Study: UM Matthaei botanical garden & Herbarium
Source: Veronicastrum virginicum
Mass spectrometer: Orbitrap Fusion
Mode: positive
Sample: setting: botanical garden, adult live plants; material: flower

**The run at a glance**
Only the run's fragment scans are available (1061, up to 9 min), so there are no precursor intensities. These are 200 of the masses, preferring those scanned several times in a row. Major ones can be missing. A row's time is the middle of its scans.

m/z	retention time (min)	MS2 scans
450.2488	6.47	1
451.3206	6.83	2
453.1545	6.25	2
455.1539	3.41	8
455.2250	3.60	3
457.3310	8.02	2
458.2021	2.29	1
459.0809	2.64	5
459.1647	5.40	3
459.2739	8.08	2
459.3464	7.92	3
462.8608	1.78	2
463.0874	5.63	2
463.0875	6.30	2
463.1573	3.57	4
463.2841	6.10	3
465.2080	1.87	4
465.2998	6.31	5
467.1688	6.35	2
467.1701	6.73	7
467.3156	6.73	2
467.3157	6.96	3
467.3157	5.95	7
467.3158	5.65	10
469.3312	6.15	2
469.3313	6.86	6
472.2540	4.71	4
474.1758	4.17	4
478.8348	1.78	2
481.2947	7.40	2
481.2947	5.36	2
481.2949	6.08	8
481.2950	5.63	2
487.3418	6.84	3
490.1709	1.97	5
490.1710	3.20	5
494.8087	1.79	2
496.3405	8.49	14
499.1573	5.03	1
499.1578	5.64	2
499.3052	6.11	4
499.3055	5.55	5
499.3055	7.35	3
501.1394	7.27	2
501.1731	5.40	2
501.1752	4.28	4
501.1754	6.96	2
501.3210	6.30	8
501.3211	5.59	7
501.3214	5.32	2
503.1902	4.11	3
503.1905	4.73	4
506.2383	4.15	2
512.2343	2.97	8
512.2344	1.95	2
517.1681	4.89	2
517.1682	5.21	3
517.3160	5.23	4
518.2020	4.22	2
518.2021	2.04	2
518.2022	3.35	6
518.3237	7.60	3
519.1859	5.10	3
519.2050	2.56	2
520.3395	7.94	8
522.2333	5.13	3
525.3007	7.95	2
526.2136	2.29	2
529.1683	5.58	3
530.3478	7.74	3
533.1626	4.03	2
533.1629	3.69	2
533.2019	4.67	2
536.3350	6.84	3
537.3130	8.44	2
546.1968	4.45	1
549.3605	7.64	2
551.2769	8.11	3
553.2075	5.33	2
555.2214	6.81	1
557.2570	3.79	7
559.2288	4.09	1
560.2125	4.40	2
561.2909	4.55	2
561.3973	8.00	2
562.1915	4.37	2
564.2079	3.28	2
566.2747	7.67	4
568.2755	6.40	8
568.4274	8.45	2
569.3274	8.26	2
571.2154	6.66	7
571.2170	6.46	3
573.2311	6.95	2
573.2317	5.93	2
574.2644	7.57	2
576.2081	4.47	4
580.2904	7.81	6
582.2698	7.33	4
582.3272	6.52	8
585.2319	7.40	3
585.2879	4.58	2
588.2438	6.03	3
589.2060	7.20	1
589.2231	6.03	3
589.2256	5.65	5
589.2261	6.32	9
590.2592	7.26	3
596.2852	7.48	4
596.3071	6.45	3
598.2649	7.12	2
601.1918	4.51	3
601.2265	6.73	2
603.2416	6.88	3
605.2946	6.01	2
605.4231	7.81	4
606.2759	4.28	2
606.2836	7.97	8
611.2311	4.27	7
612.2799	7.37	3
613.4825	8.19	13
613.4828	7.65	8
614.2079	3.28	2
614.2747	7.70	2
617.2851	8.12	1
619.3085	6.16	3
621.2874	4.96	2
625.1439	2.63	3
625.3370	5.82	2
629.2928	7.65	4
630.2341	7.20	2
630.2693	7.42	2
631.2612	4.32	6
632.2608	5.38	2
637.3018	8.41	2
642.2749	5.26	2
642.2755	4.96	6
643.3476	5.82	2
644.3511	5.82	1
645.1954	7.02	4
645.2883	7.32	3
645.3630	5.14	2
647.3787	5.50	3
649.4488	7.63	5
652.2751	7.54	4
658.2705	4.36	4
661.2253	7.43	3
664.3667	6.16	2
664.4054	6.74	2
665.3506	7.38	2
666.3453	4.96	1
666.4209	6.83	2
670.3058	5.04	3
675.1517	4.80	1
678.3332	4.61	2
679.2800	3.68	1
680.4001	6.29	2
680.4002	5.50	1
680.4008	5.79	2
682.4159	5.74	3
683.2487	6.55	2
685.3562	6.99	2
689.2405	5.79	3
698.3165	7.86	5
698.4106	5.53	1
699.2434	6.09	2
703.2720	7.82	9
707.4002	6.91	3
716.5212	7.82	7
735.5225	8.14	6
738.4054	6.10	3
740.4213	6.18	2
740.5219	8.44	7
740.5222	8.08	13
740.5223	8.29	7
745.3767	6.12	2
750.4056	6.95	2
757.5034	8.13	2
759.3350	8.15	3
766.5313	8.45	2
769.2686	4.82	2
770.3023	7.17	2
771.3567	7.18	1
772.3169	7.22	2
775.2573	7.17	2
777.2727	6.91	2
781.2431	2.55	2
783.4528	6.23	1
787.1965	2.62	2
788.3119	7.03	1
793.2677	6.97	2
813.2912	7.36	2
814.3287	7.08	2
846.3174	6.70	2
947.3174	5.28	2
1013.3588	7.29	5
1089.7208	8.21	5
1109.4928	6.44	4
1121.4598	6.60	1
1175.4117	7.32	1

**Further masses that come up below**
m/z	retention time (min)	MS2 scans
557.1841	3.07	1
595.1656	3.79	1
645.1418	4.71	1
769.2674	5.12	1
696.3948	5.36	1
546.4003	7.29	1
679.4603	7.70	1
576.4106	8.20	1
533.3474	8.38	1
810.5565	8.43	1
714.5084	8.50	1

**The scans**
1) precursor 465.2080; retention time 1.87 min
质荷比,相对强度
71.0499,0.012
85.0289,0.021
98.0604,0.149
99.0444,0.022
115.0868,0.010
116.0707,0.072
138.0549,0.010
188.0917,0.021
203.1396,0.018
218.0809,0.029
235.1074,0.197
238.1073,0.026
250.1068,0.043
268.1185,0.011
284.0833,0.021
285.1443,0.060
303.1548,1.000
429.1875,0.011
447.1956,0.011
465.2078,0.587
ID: [M+H]+ of C19H32N2O11; a weak lead is COC1=C(NC(CCC(N)=O)COC2OC(CO)C(O)C(O)C2O)CC(O)(CO)CC1=O or something close to it. Confidence 0.51.
Assigned peaks: m/z 465.2078 C19H33N2O11+ (precursor); m/z 303.1548 C13H23N2O6+; m/z 285.1443 C13H21N2O5+; m/z 250.1068 C13H16NO4+; m/z 235.1074 C12H15N2O3+; m/z 116.0707 C5H10NO2+; m/z 98.0604 C5H8NO+
Ranked candidates for C19H32N2O11 [M+H]+: COC1=C(NC(CCC(N)=O)COC2OC(CO)C(O)C(O)C2O)CC(O)(CO)CC1=O: 0.38; COC1=C(NC(CCC(N)=O)COC2C(CO)OC(O)C(O)C2O)CC(O)(CO)CC1=O: 0.18; COC1=C(NC(CO)CCC(N)=O)CC(CO)(OC2C(CO)OC(O)C(O)C2O)CC1=O: 0.03; something else: 0.41

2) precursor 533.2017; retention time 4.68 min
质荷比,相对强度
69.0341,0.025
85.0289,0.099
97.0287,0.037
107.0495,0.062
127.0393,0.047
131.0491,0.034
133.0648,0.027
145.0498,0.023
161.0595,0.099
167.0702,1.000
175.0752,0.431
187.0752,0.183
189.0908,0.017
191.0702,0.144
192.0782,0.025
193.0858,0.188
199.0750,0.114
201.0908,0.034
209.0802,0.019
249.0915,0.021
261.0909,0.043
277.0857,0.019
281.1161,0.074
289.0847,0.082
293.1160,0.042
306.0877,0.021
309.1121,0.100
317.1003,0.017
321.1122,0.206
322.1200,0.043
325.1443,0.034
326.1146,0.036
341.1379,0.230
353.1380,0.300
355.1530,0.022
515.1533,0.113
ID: [M+H-H2O]+ of C27H34O12; a weak lead is COc1cc(C2Oc3c(OC)cc(C=CCO)cc3C2COC2OC(CO)C(O)C(O)C2O)cc(OC)c1O or something close to it. Confidence 0.52. Class: 2-arylbenzofuran flavonoids.
Assigned peaks: m/z 353.1380 C21H21O5+; m/z 341.1379 C20H21O5+; m/z 321.1122 C20H17O4+; m/z 309.1121 C19H17O4+; m/z 261.0909 C18H13O2+; m/z 199.0750 C13H11O2+; m/z 193.0858 C11H13O3+; m/z 191.0702 C11H11O3+; m/z 187.0752 C12H11O2+; m/z 175.0752 C11H11O2+; m/z 167.0702 C9H11O3+; m/z 161.0595 C10H9O2+; m/z 127.0393 C6H7O3+; m/z 107.0495 C7H7O+; m/z 85.0289 C4H5O2+

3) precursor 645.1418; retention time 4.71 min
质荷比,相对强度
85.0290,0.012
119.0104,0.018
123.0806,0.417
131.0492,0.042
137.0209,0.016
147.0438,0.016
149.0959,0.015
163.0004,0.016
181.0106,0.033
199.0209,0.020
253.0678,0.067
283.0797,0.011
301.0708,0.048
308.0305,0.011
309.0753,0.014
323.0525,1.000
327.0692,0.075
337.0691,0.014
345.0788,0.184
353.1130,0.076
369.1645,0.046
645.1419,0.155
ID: [M+Na]+ of C28H30O16; a weak lead is COc1c(OC2OC(C(=O)O)C(O)C(O)C2OC2OC(C)C(O)C(O)C2O)cc2oc(-c3ccc(O)cc3)cc(=O)c2c1O or something close to it. Confidence 0.51. Class: Flavonoids.
Assigned peaks: m/z 645.1419 C28H30NaO16+ (precursor); m/z 345.0788 C12H18NaO10+; m/z 327.0692 C12H16NaO9+; m/z 323.0525 C16H12NaO6+; m/z 301.0708 C16H13O6+; m/z 253.0678 C10H14NaO6+; m/z 123.0806 C8H11O+
Ranked candidates for C28H30O16 [M+Na]+: COc1c(OC2OC(C(=O)O)C(O)C(O)C2OC2OC(C)C(O)C(O)C2O)cc2oc(-c3ccc(O)cc3)cc(=O)c2c1O: 0.20; something else: 0.80

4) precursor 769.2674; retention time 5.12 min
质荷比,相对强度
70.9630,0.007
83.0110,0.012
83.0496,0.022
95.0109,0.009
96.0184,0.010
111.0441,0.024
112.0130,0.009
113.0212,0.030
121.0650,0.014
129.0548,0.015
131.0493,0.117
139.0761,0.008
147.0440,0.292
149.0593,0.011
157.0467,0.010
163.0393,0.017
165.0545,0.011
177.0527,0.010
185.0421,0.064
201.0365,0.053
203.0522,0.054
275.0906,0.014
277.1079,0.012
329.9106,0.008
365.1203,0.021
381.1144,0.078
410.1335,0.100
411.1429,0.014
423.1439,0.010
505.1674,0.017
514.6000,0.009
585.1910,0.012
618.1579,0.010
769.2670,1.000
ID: [M+Na]+ of C37H46O16; a weak lead is COc1cc(C2OC(c3cc(OC)c(OC(CO)C(O)c4ccc(OC5OC(CO)C(O)C(O)C5O)c(OC)c4)c(OC)c3)C3COCC23)ccc1O or something close to it. A better scan would help confirm this. Confidence 0.50.
Assigned peaks: m/z 769.2670 C37H46NaO16+ (precursor); m/z 505.1674 C23H30NaO11+; m/z 410.1335 C21H23NaO7+•; m/z 365.1203 C16H22NaO8+; m/z 277.1079 C15H17O5+; m/z 203.0522 C6H12NaO6+; m/z 201.0365 C6H10NaO6+; m/z 185.0421 C6H10NaO5+; m/z 163.0393 C9H7O3+; m/z 147.0440 C9H7O2+; m/z 129.0548 C6H9O3+; m/z 121.0650 C8H9O+; m/z 113.0212 C3H6NaO3+; m/z 111.0441 C6H7O2+; m/z 83.0496 C5H7O+; m/z 83.0110 C2H4NaO2+

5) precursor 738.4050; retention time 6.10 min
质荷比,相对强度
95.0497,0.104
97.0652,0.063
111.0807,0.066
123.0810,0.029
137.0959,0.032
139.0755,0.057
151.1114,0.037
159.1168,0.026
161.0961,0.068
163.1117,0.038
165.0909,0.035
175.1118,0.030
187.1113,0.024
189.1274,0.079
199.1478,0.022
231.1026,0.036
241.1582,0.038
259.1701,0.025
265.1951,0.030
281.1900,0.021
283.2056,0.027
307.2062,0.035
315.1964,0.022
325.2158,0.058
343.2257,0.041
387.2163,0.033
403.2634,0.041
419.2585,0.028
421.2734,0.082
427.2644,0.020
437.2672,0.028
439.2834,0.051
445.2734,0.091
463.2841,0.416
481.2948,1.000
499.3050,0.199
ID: Putatively Cucurbitacin B 2-O-beta-D-glucoside (C38H56O13, [M+NH4]+): CC(=O)OC(C)(C)C=CC(=O)C(C)(O)C1C(O)CC2(C)C3CC=C4C(CC(OC5OC(CO)C(O)C(O)C5O)C(=O)C4(C)C)C3(C)C(=O)CC12C A positional isomer or stereoisomer could give the same spectrum. Class: Lipids and lipid-like molecules > Steroids and steroid derivatives.
Assigned peaks: m/z 499.3050 C30H43O6+; m/z 481.2948 C30H41O5+; m/z 439.2834 C28H39O4+; m/z 421.2734 C28H37O3+; m/z 403.2634 C28H35O2+; m/z 387.2163 C23H31O5+; m/z 343.2257 C22H31O3+; m/z 325.2158 C22H29O2+; m/z 307.2062 C22H27O+; m/z 283.2056 C20H27O+; m/z 265.1951 C20H25+; m/z 241.1582 C17H21O+; m/z 231.1026 C14H15O3+; m/z 189.1274 C13H17O+; m/z 175.1118 C12H15O+; m/z 163.1117 C11H15O+; m/z 161.0961 C11H13O+; m/z 151.1114 C10H15O+; m/z 139.0755 C8H11O2+; m/z 111.0807 C7H11O+; m/z 97.0652 C6H9O+; m/z 95.0497 C6H7O+

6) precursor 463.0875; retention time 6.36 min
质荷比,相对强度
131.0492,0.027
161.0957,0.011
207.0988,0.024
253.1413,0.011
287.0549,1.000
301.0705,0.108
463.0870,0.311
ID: [M+H]+ of C21H18O12; a weak lead is Luteolin 7-glucuronide, O=C(O)C1OC(Oc2cc(O)c3c(=O)cc(-c4ccc(O)c(O)c4)oc3c2)C(O)C(O)C1O or something close to it. Confidence 0.64.
Assigned peaks: m/z 463.0870 C21H19O12+ (precursor); m/z 301.0705 C16H13O6+; m/z 287.0549 C15H11O6+
Ranked candidates: Luteolin 7-glucuronide, O=C(O)C1OC(Oc2cc(O)c3c(=O)cc(-c4ccc(O)c(O)c4)oc3c2)C(O)C(O)C1O as [M+H]+: 0.12; Scutellarein-7-glucuronide, O=C(O)C1OC(Oc2cc3oc(-c4ccc(O)cc4)cc(=O)c3c(O)c2O)C(O)C(O)C1O as [M+H]+: 0.12; O=C(O)C1OC(Oc2cc(O)c3cc(O)c(-c4ccc(O)c(O)c4)[o+]c3c2)C(O)C(O)C1O as [M]+: 0.08; O=C(O)C1OC(Oc2cc3c(O)cc(O)cc3[o+]c2-c2ccc(O)c(O)c2)C(O)C(O)C1O as [M]+: 0.05; something else: 0.63

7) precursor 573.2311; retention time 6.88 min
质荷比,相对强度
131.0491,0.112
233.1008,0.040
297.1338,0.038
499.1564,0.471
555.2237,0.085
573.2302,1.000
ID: [M+H]+ of C32H30F2N4O4; best candidate, uncertain: Cc1c(-c2c(F)cc(C(N)=O)c3[nH]c4c(c23)CCC(C(C)(C)O)C4)cccc1-n1c(=O)c2cccc(F)c2n(C)c1=O. Confidence 0.68.
Assigned peaks: m/z 573.2302 C32H31F2N4O4+ (precursor); m/z 555.2237 C32H29F2N4O3+; m/z 499.1564 C28H21F2N4O3+; m/z 297.1338 C16H17N4O2+
Ranked candidates for C32H30F2N4O4 [M+H]+: Cc1c(-c2c(F)cc(C(N)=O)c3[nH]c4c(c23)CCC(C(C)(C)O)C4)cccc1-n1c(=O)c2cccc(F)c2n(C)c1=O: 0.68; something else: 0.32

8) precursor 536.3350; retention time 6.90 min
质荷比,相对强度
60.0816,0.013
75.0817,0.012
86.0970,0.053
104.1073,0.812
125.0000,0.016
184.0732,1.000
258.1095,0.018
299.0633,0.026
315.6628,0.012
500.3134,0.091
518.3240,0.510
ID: Tentatively the lipid LPC 18:2;O (C26H50NO8P, [M+H]+). Confidence 0.95.
Assigned peaks: m/z 518.3240 C26H49NO7P+; m/z 500.3134 C26H47NO6P+; m/z 184.0732 C5H15NO4P+; m/z 104.1073 C5H14NO+; m/z 86.0970 C5H12N+

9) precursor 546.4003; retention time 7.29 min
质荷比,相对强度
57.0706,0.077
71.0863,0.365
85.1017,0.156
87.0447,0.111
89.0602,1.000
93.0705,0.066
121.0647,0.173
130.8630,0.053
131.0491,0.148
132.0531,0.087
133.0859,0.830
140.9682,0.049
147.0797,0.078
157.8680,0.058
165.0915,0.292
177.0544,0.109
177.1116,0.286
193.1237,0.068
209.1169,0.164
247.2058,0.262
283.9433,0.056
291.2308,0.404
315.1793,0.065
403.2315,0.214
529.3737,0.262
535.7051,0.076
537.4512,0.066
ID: [M+NH4]+ of C29H52O8; a weak lead is CCCCCCCCCc1ccc(OCCOCCOCCOCCOCCOCCOCCO)cc1 or something close to it. Confidence 0.52. Class: Benzene and substituted derivatives.
Assigned peaks: m/z 529.3737 C29H53O8+; m/z 403.2315 C20H35O8+; m/z 315.1793 C16H27O6+; m/z 247.2058 C17H27O+; m/z 209.1169 C12H17O3+; m/z 177.0544 C10H9O3+; m/z 165.0915 C10H13O2+; m/z 121.0647 C8H9O+; m/z 93.0705 C7H9+; m/z 87.0447 C4H7O2+; m/z 85.1017 C6H13+; m/z 71.0863 C5H11+; m/z 57.0706 C4H9+
Ranked candidates for C29H52O8 [M+NH4]+: CCCCCCCCCc1ccc(OCCOCCOCCOCCOCCOCCOCCO)cc1: 0.21; CCCCCCC(C)(C)c1ccc(OCCOCCOCCOCCOCCOCCOCCO)cc1: 0.18; something else: 0.61

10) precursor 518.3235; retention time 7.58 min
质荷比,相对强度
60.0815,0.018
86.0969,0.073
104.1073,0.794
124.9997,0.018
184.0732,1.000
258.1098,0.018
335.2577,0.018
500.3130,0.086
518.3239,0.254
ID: Lipid: LPC 18:3 (C26H48NO7P, [M+H]+).
Assigned peaks: m/z 518.3239 C26H49NO7P+ (precursor); m/z 500.3130 C26H47NO6P+; m/z 184.0732 C5H15NO4P+; m/z 104.1073 C5H14NO+; m/z 86.0969 C5H12N+

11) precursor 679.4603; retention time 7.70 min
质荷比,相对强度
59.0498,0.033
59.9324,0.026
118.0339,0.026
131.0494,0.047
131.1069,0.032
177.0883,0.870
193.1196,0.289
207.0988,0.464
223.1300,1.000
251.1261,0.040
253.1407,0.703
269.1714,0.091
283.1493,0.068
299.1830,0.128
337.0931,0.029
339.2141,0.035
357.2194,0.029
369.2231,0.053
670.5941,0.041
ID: [M+Na]+ of C33H68O12, probably PPG (11), CC(O)COC(C)COC(C)COC(C)COC(C)COC(C)COC(C)COC(C)COC(C)COC(C)COC(C)CO. Confidence 0.85. Class: Organooxygen compounds. Another ion of the same compound would help confirm this.
Assigned peaks: m/z 299.1830 C14H28NaO5+

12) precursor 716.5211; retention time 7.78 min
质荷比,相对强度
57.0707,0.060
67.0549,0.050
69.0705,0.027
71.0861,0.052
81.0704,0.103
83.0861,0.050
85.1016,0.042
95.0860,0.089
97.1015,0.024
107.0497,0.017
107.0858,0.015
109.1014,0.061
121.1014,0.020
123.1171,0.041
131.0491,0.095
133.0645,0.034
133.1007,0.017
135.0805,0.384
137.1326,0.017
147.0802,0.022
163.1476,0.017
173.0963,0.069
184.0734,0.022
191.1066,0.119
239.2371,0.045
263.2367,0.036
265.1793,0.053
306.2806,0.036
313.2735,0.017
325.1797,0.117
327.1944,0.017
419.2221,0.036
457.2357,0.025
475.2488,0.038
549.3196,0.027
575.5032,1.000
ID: Fragments are those of a phosphatidylethanolamine. Mass fits PE 34:2, C39H74NO8P, as [M+H]+. Sum composition; the individual chains are not resolved.
Assigned peaks: m/z 575.5032 C37H67O4+; m/z 265.1793 C16H25O3+; m/z 239.2371 C16H31O+; m/z 191.1066 C12H15O2+; m/z 173.0963 C12H13O+; m/z 135.0805 C9H11O+; m/z 123.1171 C9H15+; m/z 109.1014 C8H13+; m/z 95.0860 C7H11+; m/z 85.1016 C6H13+; m/z 83.0861 C6H11+; m/z 81.0704 C6H9+; m/z 71.0861 C5H11+; m/z 67.0549 C5H7+; m/z 57.0707 C4H9+

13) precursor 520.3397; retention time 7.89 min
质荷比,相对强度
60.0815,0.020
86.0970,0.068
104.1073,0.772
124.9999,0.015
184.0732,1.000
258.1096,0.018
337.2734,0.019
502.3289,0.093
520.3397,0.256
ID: Level 3: LPC 18:2 | C26H50NO7P | [M+H]+.
Assigned peaks: m/z 520.3397 C26H51NO7P+ (precursor); m/z 502.3289 C26H49NO6P+; m/z 184.0732 C5H15NO4P+; m/z 104.1073 C5H14NO+; m/z 86.0970 C5H12N+

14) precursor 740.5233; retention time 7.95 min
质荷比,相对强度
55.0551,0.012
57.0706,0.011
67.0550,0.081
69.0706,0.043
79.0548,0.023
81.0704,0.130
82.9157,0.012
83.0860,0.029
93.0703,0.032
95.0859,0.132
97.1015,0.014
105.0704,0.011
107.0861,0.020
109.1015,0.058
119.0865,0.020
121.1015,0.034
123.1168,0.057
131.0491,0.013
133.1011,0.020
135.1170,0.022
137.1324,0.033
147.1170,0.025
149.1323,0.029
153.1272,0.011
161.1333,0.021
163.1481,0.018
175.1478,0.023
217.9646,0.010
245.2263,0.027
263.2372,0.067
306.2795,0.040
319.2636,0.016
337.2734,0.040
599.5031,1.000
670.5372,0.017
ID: Lipid: PE 36:4 (C41H74NO8P, [M+H]+).
Assigned peaks: m/z 599.5031 C39H67O4+; m/z 306.2795 C20H36NO+; m/z 263.2372 C18H31O+; m/z 123.1168 C9H15+; m/z 109.1015 C8H13+; m/z 95.0859 C7H11+; m/z 81.0704 C6H9+; m/z 69.0706 C5H9+; m/z 67.0550 C5H7+

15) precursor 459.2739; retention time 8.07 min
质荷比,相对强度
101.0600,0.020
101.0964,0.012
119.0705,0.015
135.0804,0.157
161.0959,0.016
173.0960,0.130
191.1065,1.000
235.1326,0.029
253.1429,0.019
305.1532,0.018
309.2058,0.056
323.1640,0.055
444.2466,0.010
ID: [M+H]+ of C27H38O6, probably CCCCOCCOCC(O)COc1ccc(C(C)(C)c2ccc(OCC3CO3)cc2)cc1. Confidence 0.70. Class: Benzene and substituted derivatives.
Assigned peaks: m/z 309.2058 C18H29O4+ (piece *C(C)(C)c1ccc(OCC(O)COCCOCCCC)cc1); m/z 191.1065 C12H15O2+ (piece *C(C)(C)c1ccc(OCC2CO2)cc1); m/z 173.0960 C12H13O+; m/z 135.0804 C9H11O+
Ranked candidates for C27H38O6 [M+H]+: CCCCOCCOCC(O)COc1ccc(C(C)(C)c2ccc(OCC3CO3)cc2)cc1: 0.70; something else: 0.30

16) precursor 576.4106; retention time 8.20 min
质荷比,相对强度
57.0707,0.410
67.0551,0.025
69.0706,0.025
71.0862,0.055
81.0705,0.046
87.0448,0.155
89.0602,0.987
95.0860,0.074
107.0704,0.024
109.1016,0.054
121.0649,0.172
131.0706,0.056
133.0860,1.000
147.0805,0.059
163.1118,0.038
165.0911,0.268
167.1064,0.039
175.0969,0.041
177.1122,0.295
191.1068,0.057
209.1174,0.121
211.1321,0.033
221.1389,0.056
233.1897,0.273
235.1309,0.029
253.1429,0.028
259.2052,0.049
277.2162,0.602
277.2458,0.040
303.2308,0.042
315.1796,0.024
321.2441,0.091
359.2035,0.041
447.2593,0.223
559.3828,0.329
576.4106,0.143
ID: [M+NH4]+ of C30H54O9; best candidate, uncertain: Anapoe-X-114, CC(C)(C)CC(C)(C)c1ccc(OCCOCCOCCOCCOCCOCCOCCOCCO)cc1. Confidence 0.54.
Assigned peaks: m/z 576.4106 C30H58NO9+ (precursor); m/z 559.3828 C30H55O9+; m/z 447.2593 C22H39O9+; m/z 277.2162 C18H29O2+; m/z 259.2052 C18H27O+; m/z 233.1897 C16H25O+; m/z 221.1389 C10H21O5+; m/z 209.1174 C12H17O3+; m/z 191.1068 C12H15O2+; m/z 177.1122 C8H17O4+; m/z 175.0969 C8H15O4+; m/z 165.0911 C10H13O2+; m/z 147.0805 C10H11O+; m/z 133.0860 C6H13O3+; m/z 131.0706 C6H11O3+; m/z 121.0649 C8H9O+; m/z 109.1016 C8H13+; m/z 95.0860 C7H11+; m/z 89.0602 C4H9O2+; m/z 87.0448 C4H7O2+; m/z 81.0705 C6H9+; m/z 71.0862 C5H11+; m/z 57.0707 C4H9+
Ranked candidates for C30H54O9 [M+NH4]+: Anapoe-X-114, CC(C)(C)CC(C)(C)c1ccc(OCCOCCOCCOCCOCCOCCOCCOCCO)cc1: 0.54; CCCCCCCCc1ccc(OCCOCCOCCOCCOCCOCCOCCOCCO)cc1: 0.11; something else: 0.35

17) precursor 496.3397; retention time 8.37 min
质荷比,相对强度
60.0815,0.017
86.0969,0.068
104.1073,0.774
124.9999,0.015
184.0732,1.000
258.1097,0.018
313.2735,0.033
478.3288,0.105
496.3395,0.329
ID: LPC 16:0, C24H50NO7P, [M+H]+; lysophosphatidylcholine by its class-specific fragments.
Assigned peaks: m/z 496.3395 C24H51NO7P+ (precursor); m/z 478.3288 C24H49NO6P+; m/z 184.0732 C5H15NO4P+; m/z 104.1073 C5H14NO+; m/z 86.0969 C5H12N+

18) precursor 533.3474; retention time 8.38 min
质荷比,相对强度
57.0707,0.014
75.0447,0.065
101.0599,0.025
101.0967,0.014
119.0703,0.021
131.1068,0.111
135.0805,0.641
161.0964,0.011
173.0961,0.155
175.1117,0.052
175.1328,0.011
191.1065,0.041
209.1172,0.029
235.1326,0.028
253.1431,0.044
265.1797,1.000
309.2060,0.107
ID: [M+H]+ of C31H48O7, probably CCCCOCCOCC(O)COc1ccc(C(C)(C)c2ccc(OCC(O)COCCCC)cc2)cc1. Confidence 0.74. Class: Benzene and substituted derivatives.
Assigned peaks: m/z 309.2060 C18H29O4+ (piece *C(C)(C)c1ccc(OCC(O)COCCOCCCC)cc1); m/z 265.1797 C16H25O3+ (piece *C(C)(C)c1ccc(OCC(O)COCCCC)cc1); m/z 253.1431 C14H21O4+; m/z 191.1065 C12H15O2+; m/z 175.1117 C12H15O+; m/z 173.0961 C12H13O+; m/z 135.0805 C9H11O+; m/z 131.1068 C7H15O2+; m/z 75.0447 C3H7O2+
Ranked candidates for C31H48O7 [M+H]+: CCCCOCCOCC(O)COc1ccc(C(C)(C)c2ccc(OCC(O)COCCCC)cc2)cc1: 0.74; something else: 0.26

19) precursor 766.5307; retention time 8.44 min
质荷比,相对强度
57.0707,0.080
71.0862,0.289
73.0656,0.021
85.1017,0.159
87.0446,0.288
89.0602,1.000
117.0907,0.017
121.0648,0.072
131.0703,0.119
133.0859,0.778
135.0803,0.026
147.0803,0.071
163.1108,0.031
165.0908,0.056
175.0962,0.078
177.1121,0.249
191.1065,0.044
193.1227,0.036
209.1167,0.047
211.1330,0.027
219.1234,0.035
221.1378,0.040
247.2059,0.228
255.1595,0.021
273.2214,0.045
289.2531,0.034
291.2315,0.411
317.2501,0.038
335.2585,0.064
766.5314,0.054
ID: [M+NH4]+ of C39H72O13; a weak lead is CCCCCCCCCc1ccc(OCCOCCOCCOCCOCCOCCOCCOCCOCCOCCOCCOCCO)cc1 or something close to it. Confidence 0.52.
Assigned peaks: m/z 766.5314 C39H76NO13+ (precursor); m/z 335.2585 C21H35O3+; m/z 291.2315 C19H31O2+; m/z 273.2214 C19H29O+; m/z 247.2059 C17H27O+; m/z 209.1167 C12H17O3+; m/z 191.1065 C12H15O2+; m/z 177.1121 C8H17O4+; m/z 175.0962 C8H15O4+; m/z 165.0908 C10H13O2+; m/z 147.0803 C10H11O+; m/z 133.0859 C6H13O3+; m/z 131.0703 C6H11O3+; m/z 121.0648 C8H9O+; m/z 89.0602 C4H9O2+; m/z 87.0446 C4H7O2+; m/z 85.1017 C6H13+; m/z 71.0862 C5H11+; m/z 57.0707 C4H9+
Ranked candidates for C39H72O13 [M+NH4]+: CCCCCCCCCc1ccc(OCCOCCOCCOCCOCCOCCOCCOCCOCCOCCOCCOCCO)cc1: 0.33; CCCCCCC(C)(C)c1ccc(OCCOCCOCCOCCOCCOCCOCCOCCOCCOCCOCCOCCO)cc1: 0.04; something else: 0.63

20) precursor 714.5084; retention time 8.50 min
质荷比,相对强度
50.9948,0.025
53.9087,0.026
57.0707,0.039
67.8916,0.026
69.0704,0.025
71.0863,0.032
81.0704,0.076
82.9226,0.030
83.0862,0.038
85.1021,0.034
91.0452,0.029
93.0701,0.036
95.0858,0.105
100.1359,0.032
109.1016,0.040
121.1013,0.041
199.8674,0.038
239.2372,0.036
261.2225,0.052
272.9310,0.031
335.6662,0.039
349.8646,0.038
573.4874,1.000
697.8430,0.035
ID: PE 34:3, C39H72NO8P, [M+H]+; phosphatidylethanolamine by its class-specific fragments.
Assigned peaks: m/z 573.4874 C37H65O4+; m/z 261.2225 C18H29O+; m/z 121.1013 C9H13+; m/z 95.0858 C7H11+; m/z 81.0704 C6H9+

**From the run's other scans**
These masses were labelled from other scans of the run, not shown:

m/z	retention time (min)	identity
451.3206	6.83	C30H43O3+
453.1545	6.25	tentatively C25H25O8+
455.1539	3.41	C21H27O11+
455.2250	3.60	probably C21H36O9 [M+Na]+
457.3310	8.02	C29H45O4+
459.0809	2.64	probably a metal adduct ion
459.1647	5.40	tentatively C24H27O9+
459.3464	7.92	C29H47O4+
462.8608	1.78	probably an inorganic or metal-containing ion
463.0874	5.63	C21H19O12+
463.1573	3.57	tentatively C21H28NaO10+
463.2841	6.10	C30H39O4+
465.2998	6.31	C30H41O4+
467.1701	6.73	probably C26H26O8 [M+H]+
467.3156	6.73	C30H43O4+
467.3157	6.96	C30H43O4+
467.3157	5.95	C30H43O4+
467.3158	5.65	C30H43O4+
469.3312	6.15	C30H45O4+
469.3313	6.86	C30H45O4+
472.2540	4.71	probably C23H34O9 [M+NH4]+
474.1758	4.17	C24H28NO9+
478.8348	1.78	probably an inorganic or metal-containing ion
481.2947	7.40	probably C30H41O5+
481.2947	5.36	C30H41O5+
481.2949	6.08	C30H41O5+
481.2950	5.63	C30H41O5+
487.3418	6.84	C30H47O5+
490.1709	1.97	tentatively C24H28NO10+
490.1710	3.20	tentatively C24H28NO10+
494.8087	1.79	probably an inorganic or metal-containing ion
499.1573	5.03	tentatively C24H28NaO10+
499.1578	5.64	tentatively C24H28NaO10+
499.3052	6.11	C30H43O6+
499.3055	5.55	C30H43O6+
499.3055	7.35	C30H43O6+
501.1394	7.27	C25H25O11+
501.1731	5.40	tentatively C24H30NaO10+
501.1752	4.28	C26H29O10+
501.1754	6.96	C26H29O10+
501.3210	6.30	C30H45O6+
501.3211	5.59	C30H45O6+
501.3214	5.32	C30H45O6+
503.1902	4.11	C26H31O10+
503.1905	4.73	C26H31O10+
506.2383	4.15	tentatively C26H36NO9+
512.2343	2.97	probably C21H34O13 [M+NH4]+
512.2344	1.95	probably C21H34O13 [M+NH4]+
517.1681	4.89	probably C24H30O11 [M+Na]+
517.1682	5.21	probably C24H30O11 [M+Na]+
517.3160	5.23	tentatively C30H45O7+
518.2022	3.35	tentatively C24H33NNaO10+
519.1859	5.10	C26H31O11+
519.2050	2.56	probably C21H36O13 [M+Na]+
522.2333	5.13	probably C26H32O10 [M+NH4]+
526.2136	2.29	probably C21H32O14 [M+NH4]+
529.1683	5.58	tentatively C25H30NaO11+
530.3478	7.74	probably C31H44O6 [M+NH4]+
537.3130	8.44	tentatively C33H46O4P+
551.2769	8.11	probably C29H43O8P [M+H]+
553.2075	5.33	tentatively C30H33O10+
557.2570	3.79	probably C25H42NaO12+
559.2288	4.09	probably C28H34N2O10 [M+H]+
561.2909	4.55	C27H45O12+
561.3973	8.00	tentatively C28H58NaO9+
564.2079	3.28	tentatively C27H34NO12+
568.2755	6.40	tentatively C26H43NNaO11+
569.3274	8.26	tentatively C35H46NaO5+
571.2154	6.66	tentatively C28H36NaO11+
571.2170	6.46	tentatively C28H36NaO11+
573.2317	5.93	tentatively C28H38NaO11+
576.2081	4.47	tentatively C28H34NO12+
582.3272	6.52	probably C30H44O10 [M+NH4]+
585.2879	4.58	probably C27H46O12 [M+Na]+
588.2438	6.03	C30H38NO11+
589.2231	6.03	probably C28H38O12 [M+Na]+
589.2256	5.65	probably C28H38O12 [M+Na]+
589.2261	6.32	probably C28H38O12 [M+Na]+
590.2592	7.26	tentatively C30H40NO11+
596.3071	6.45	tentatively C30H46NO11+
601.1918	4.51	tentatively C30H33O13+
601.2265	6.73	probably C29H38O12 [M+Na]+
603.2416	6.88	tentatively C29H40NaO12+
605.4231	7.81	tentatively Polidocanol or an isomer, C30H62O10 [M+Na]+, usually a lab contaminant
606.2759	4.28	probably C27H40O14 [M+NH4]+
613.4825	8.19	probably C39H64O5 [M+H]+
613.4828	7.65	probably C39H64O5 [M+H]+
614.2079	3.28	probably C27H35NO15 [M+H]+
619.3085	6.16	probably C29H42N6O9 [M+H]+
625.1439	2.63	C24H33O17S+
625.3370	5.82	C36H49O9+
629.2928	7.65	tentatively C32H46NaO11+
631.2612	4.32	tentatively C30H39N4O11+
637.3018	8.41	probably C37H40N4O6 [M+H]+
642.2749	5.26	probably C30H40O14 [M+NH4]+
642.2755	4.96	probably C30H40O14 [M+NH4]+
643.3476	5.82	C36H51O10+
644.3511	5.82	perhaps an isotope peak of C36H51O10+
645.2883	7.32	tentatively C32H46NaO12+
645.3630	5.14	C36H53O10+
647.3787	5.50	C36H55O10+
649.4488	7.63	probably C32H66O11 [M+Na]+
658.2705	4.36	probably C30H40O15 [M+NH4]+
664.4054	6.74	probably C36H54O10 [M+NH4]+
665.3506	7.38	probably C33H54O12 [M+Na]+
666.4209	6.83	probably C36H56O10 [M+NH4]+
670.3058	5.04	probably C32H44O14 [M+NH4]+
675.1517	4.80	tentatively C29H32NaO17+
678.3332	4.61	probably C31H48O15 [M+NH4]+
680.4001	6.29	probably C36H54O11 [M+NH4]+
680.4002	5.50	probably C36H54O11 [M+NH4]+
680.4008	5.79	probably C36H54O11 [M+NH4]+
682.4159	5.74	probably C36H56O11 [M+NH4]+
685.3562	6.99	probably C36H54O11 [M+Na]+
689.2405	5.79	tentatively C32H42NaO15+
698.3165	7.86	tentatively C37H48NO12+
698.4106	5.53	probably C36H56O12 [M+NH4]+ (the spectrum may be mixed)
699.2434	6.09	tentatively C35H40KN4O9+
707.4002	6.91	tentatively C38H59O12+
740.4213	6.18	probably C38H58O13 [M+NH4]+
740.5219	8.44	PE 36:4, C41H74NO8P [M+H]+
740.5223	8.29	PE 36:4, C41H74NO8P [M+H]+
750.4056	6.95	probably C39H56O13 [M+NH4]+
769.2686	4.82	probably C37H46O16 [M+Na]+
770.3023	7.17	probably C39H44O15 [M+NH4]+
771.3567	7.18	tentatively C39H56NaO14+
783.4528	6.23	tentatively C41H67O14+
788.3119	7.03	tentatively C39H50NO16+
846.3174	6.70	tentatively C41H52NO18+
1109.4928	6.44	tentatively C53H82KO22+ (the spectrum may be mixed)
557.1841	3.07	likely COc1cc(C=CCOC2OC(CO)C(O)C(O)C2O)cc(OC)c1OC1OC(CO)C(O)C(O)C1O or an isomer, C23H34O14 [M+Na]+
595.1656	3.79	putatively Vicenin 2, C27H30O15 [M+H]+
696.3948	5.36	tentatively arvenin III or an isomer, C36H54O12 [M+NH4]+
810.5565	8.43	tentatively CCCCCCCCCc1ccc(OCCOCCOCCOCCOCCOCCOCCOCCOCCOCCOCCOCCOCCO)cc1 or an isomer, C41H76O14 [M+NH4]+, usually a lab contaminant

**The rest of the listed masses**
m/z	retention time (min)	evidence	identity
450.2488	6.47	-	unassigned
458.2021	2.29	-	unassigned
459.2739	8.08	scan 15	likely CCCCOCCOCC(O)COc1ccc(C(C)(C)c2ccc(OCC3CO3)cc2)cc1, C27H38O6 [M+H]+, usually a lab contaminant
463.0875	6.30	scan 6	tentatively Luteolin 7-glucuronide or an isomer, C21H18O12 [M+H]+
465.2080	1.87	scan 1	tentatively COC1=C(NC(CCC(N)=O)COC2OC(CO)C(O)C(O)C2O)CC(O)(CO)CC1=O or an isomer, C19H32N2O11 [M+H]+
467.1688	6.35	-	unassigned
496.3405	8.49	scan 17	LPC 16:0, C24H50NO7P [M+H]+
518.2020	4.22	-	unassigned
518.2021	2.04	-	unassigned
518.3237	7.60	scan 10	LPC 18:3, C26H48NO7P [M+H]+
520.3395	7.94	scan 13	LPC 18:2, C26H50NO7P [M+H]+
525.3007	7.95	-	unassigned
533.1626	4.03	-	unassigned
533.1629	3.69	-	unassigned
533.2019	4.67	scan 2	tentatively COc1cc(C2Oc3c(OC)cc(C=CCO)cc3C2COC2OC(CO)C(O)C(O)C2O)cc(OC)c1O or an isomer, C27H34O12 [M+H-H2O]+
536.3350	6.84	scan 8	tentatively LPC 18:2;O, C26H50NO8P [M+H]+
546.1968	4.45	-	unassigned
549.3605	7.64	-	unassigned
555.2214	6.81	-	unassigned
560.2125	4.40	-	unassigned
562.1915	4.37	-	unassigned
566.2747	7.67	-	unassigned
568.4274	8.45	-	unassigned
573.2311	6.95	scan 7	tentatively Cc1c(-c2c(F)cc(C(N)=O)c3[nH]c4c(c23)CCC(C(C)(C)O)C4)cccc1-n1c(=O)c2cccc(F)c2n(C)c1=O, C32H30F2N4O4 [M+H]+
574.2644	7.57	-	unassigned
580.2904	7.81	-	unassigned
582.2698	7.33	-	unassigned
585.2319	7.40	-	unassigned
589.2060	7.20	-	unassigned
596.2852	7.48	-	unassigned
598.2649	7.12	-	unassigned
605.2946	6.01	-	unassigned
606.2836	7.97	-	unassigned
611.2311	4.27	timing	probably [M+Na]+ of the molecule that gives 606.2759 (C27H40O14)
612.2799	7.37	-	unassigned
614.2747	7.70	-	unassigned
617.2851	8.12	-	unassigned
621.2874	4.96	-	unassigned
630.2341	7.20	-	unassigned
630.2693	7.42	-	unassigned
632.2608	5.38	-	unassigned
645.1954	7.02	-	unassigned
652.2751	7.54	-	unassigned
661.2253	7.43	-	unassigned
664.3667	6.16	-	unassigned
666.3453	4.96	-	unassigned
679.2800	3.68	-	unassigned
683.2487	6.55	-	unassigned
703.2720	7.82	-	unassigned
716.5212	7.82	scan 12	PE 34:2, C39H74NO8P [M+H]+
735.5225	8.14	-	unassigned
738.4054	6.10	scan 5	putatively Cucurbitacin B 2-O-beta-D-glucoside or an isomer, C38H56O13 [M+NH4]+
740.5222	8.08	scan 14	PE 36:4, C41H74NO8P [M+H]+
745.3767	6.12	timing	probably [M+Na]+ of the molecule that gives 740.4213 (C38H58O13)
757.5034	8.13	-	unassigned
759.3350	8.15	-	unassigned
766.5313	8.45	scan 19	tentatively CCCCCCCCCc1ccc(OCCOCCOCCOCCOCCOCCOCCOCCOCCOCCOCCOCCO)cc1 or an isomer, C39H72O13 [M+NH4]+, usually a lab contaminant
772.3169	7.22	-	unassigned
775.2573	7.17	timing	probably [M+Na]+ of the molecule that gives 770.3023 (C39H44O15)
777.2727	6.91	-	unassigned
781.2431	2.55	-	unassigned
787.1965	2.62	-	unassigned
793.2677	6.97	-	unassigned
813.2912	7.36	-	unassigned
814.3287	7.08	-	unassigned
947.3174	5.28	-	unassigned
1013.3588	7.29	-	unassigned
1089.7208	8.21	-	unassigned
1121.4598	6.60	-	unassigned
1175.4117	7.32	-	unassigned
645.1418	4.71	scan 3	tentatively COc1c(OC2OC(C(=O)O)C(O)C(O)C2OC2OC(C)C(O)C(O)C2O)cc2oc(-c3ccc(O)cc3)cc(=O)c2c1O or an isomer, C28H30O16 [M+Na]+
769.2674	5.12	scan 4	tentatively COc1cc(C2OC(c3cc(OC)c(OC(CO)C(O)c4ccc(OC5OC(CO)C(O)C(O)C5O)c(OC)c4)c(OC)c3)C3COCC23)ccc1O or an isomer, C37H46O16 [M+Na]+
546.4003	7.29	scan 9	tentatively CCCCCCCCCc1ccc(OCCOCCOCCOCCOCCOCCOCCO)cc1 or an isomer, C29H52O8 [M+NH4]+, usually a lab contaminant
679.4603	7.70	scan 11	likely PPG (11), C33H68O12 [M+Na]+, usually a lab contaminant
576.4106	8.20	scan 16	tentatively Anapoe-X-114, C30H54O9 [M+NH4]+, usually a lab contaminant
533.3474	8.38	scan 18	likely CCCCOCCOCC(O)COc1ccc(C(C)(C)c2ccc(OCC(O)COCCCC)cc2)cc1, C31H48O7 [M+H]+, usually a lab contaminant
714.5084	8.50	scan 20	PE 34:3, C39H72NO8P [M+H]+

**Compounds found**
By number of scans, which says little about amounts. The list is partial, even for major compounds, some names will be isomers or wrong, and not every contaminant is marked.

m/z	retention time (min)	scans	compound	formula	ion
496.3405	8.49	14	LPC 16:0	C24H50NO7P	[M+H]+
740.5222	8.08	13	PE 36:4	C41H74NO8P	[M+H]+
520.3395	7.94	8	LPC 18:2	C26H50NO7P	[M+H]+
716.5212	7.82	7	PE 34:2	C39H74NO8P	[M+H]+
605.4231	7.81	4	tentatively Polidocanol or an isomer, usually a lab contaminant	C30H62O10	[M+Na]+
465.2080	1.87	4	tentatively COC1=C(NC(CCC(N)=O)COC2OC(CO)C(O)C(O)C2O)CC(O)(CO)CC1=O or an isomer	C19H32N2O11	[M+H]+
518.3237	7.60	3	LPC 18:3	C26H48NO7P	[M+H]+
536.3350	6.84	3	tentatively LPC 18:2;O	C26H50NO8P	[M+H]+
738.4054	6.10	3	putatively Cucurbitacin B 2-O-beta-D-glucoside or an isomer	C38H56O13	[M+NH4]+
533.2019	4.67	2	tentatively COc1cc(C2Oc3c(OC)cc(C=CCO)cc3C2COC2OC(CO)C(O)C(O)C2O)cc(OC)c1O or an isomer	C27H34O12	[M+H-H2O]+
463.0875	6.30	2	tentatively Luteolin 7-glucuronide or an isomer	C21H18O12	[M+H]+
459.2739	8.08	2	likely CCCCOCCOCC(O)COc1ccc(C(C)(C)c2ccc(OCC3CO3)cc2)cc1, usually a lab contaminant	C27H38O6	[M+H]+
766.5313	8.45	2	tentatively CCCCCCCCCc1ccc(OCCOCCOCCOCCOCCOCCOCCOCCOCCOCCOCCOCCO)cc1 or an isomer, usually a lab contaminant	C39H72O13	[M+NH4]+
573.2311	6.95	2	tentatively Cc1c(-c2c(F)cc(C(N)=O)c3[nH]c4c(c23)CCC(C(C)(C)O)C4)cccc1-n1c(=O)c2cccc(F)c2n(C)c1=O	C32H30F2N4O4	[M+H]+
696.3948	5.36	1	tentatively arvenin III or an isomer	C36H54O12	[M+NH4]+
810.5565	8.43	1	tentatively CCCCCCCCCc1ccc(OCCOCCOCCOCCOCCOCCOCCOCCOCCOCCOCCOCCOCCO)cc1 or an isomer, usually a lab contaminant	C41H76O14	[M+NH4]+
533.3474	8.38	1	likely CCCCOCCOCC(O)COc1ccc(C(C)(C)c2ccc(OCC(O)COCCCC)cc2)cc1, usually a lab contaminant	C31H48O7	[M+H]+
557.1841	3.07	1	likely COc1cc(C=CCOC2OC(CO)C(O)C(O)C2O)cc(OC)c1OC1OC(CO)C(O)C(O)C1O or an isomer	C23H34O14	[M+Na]+
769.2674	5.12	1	tentatively COc1cc(C2OC(c3cc(OC)c(OC(CO)C(O)c4ccc(OC5OC(CO)C(O)C(O)C5O)c(OC)c4)c(OC)c3)C3COCC23)ccc1O or an isomer	C37H46O16	[M+Na]+
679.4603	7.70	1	likely PPG (11), usually a lab contaminant	C33H68O12	[M+Na]+
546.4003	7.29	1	tentatively CCCCCCCCCc1ccc(OCCOCCOCCOCCOCCOCCOCCO)cc1 or an isomer, usually a lab contaminant	C29H52O8	[M+NH4]+
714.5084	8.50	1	PE 34:3	C39H72NO8P	[M+H]+
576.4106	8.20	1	tentatively Anapoe-X-114, usually a lab contaminant	C30H54O9	[M+NH4]+
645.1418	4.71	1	tentatively COc1c(OC2OC(C(=O)O)C(O)C(O)C2OC2OC(C)C(O)C(O)C2O)cc2oc(-c3ccc(O)cc3)cc(=O)c2c1O or an isomer	C28H30O16	[M+Na]+
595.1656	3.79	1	putatively Vicenin 2	C27H30O15	[M+H]+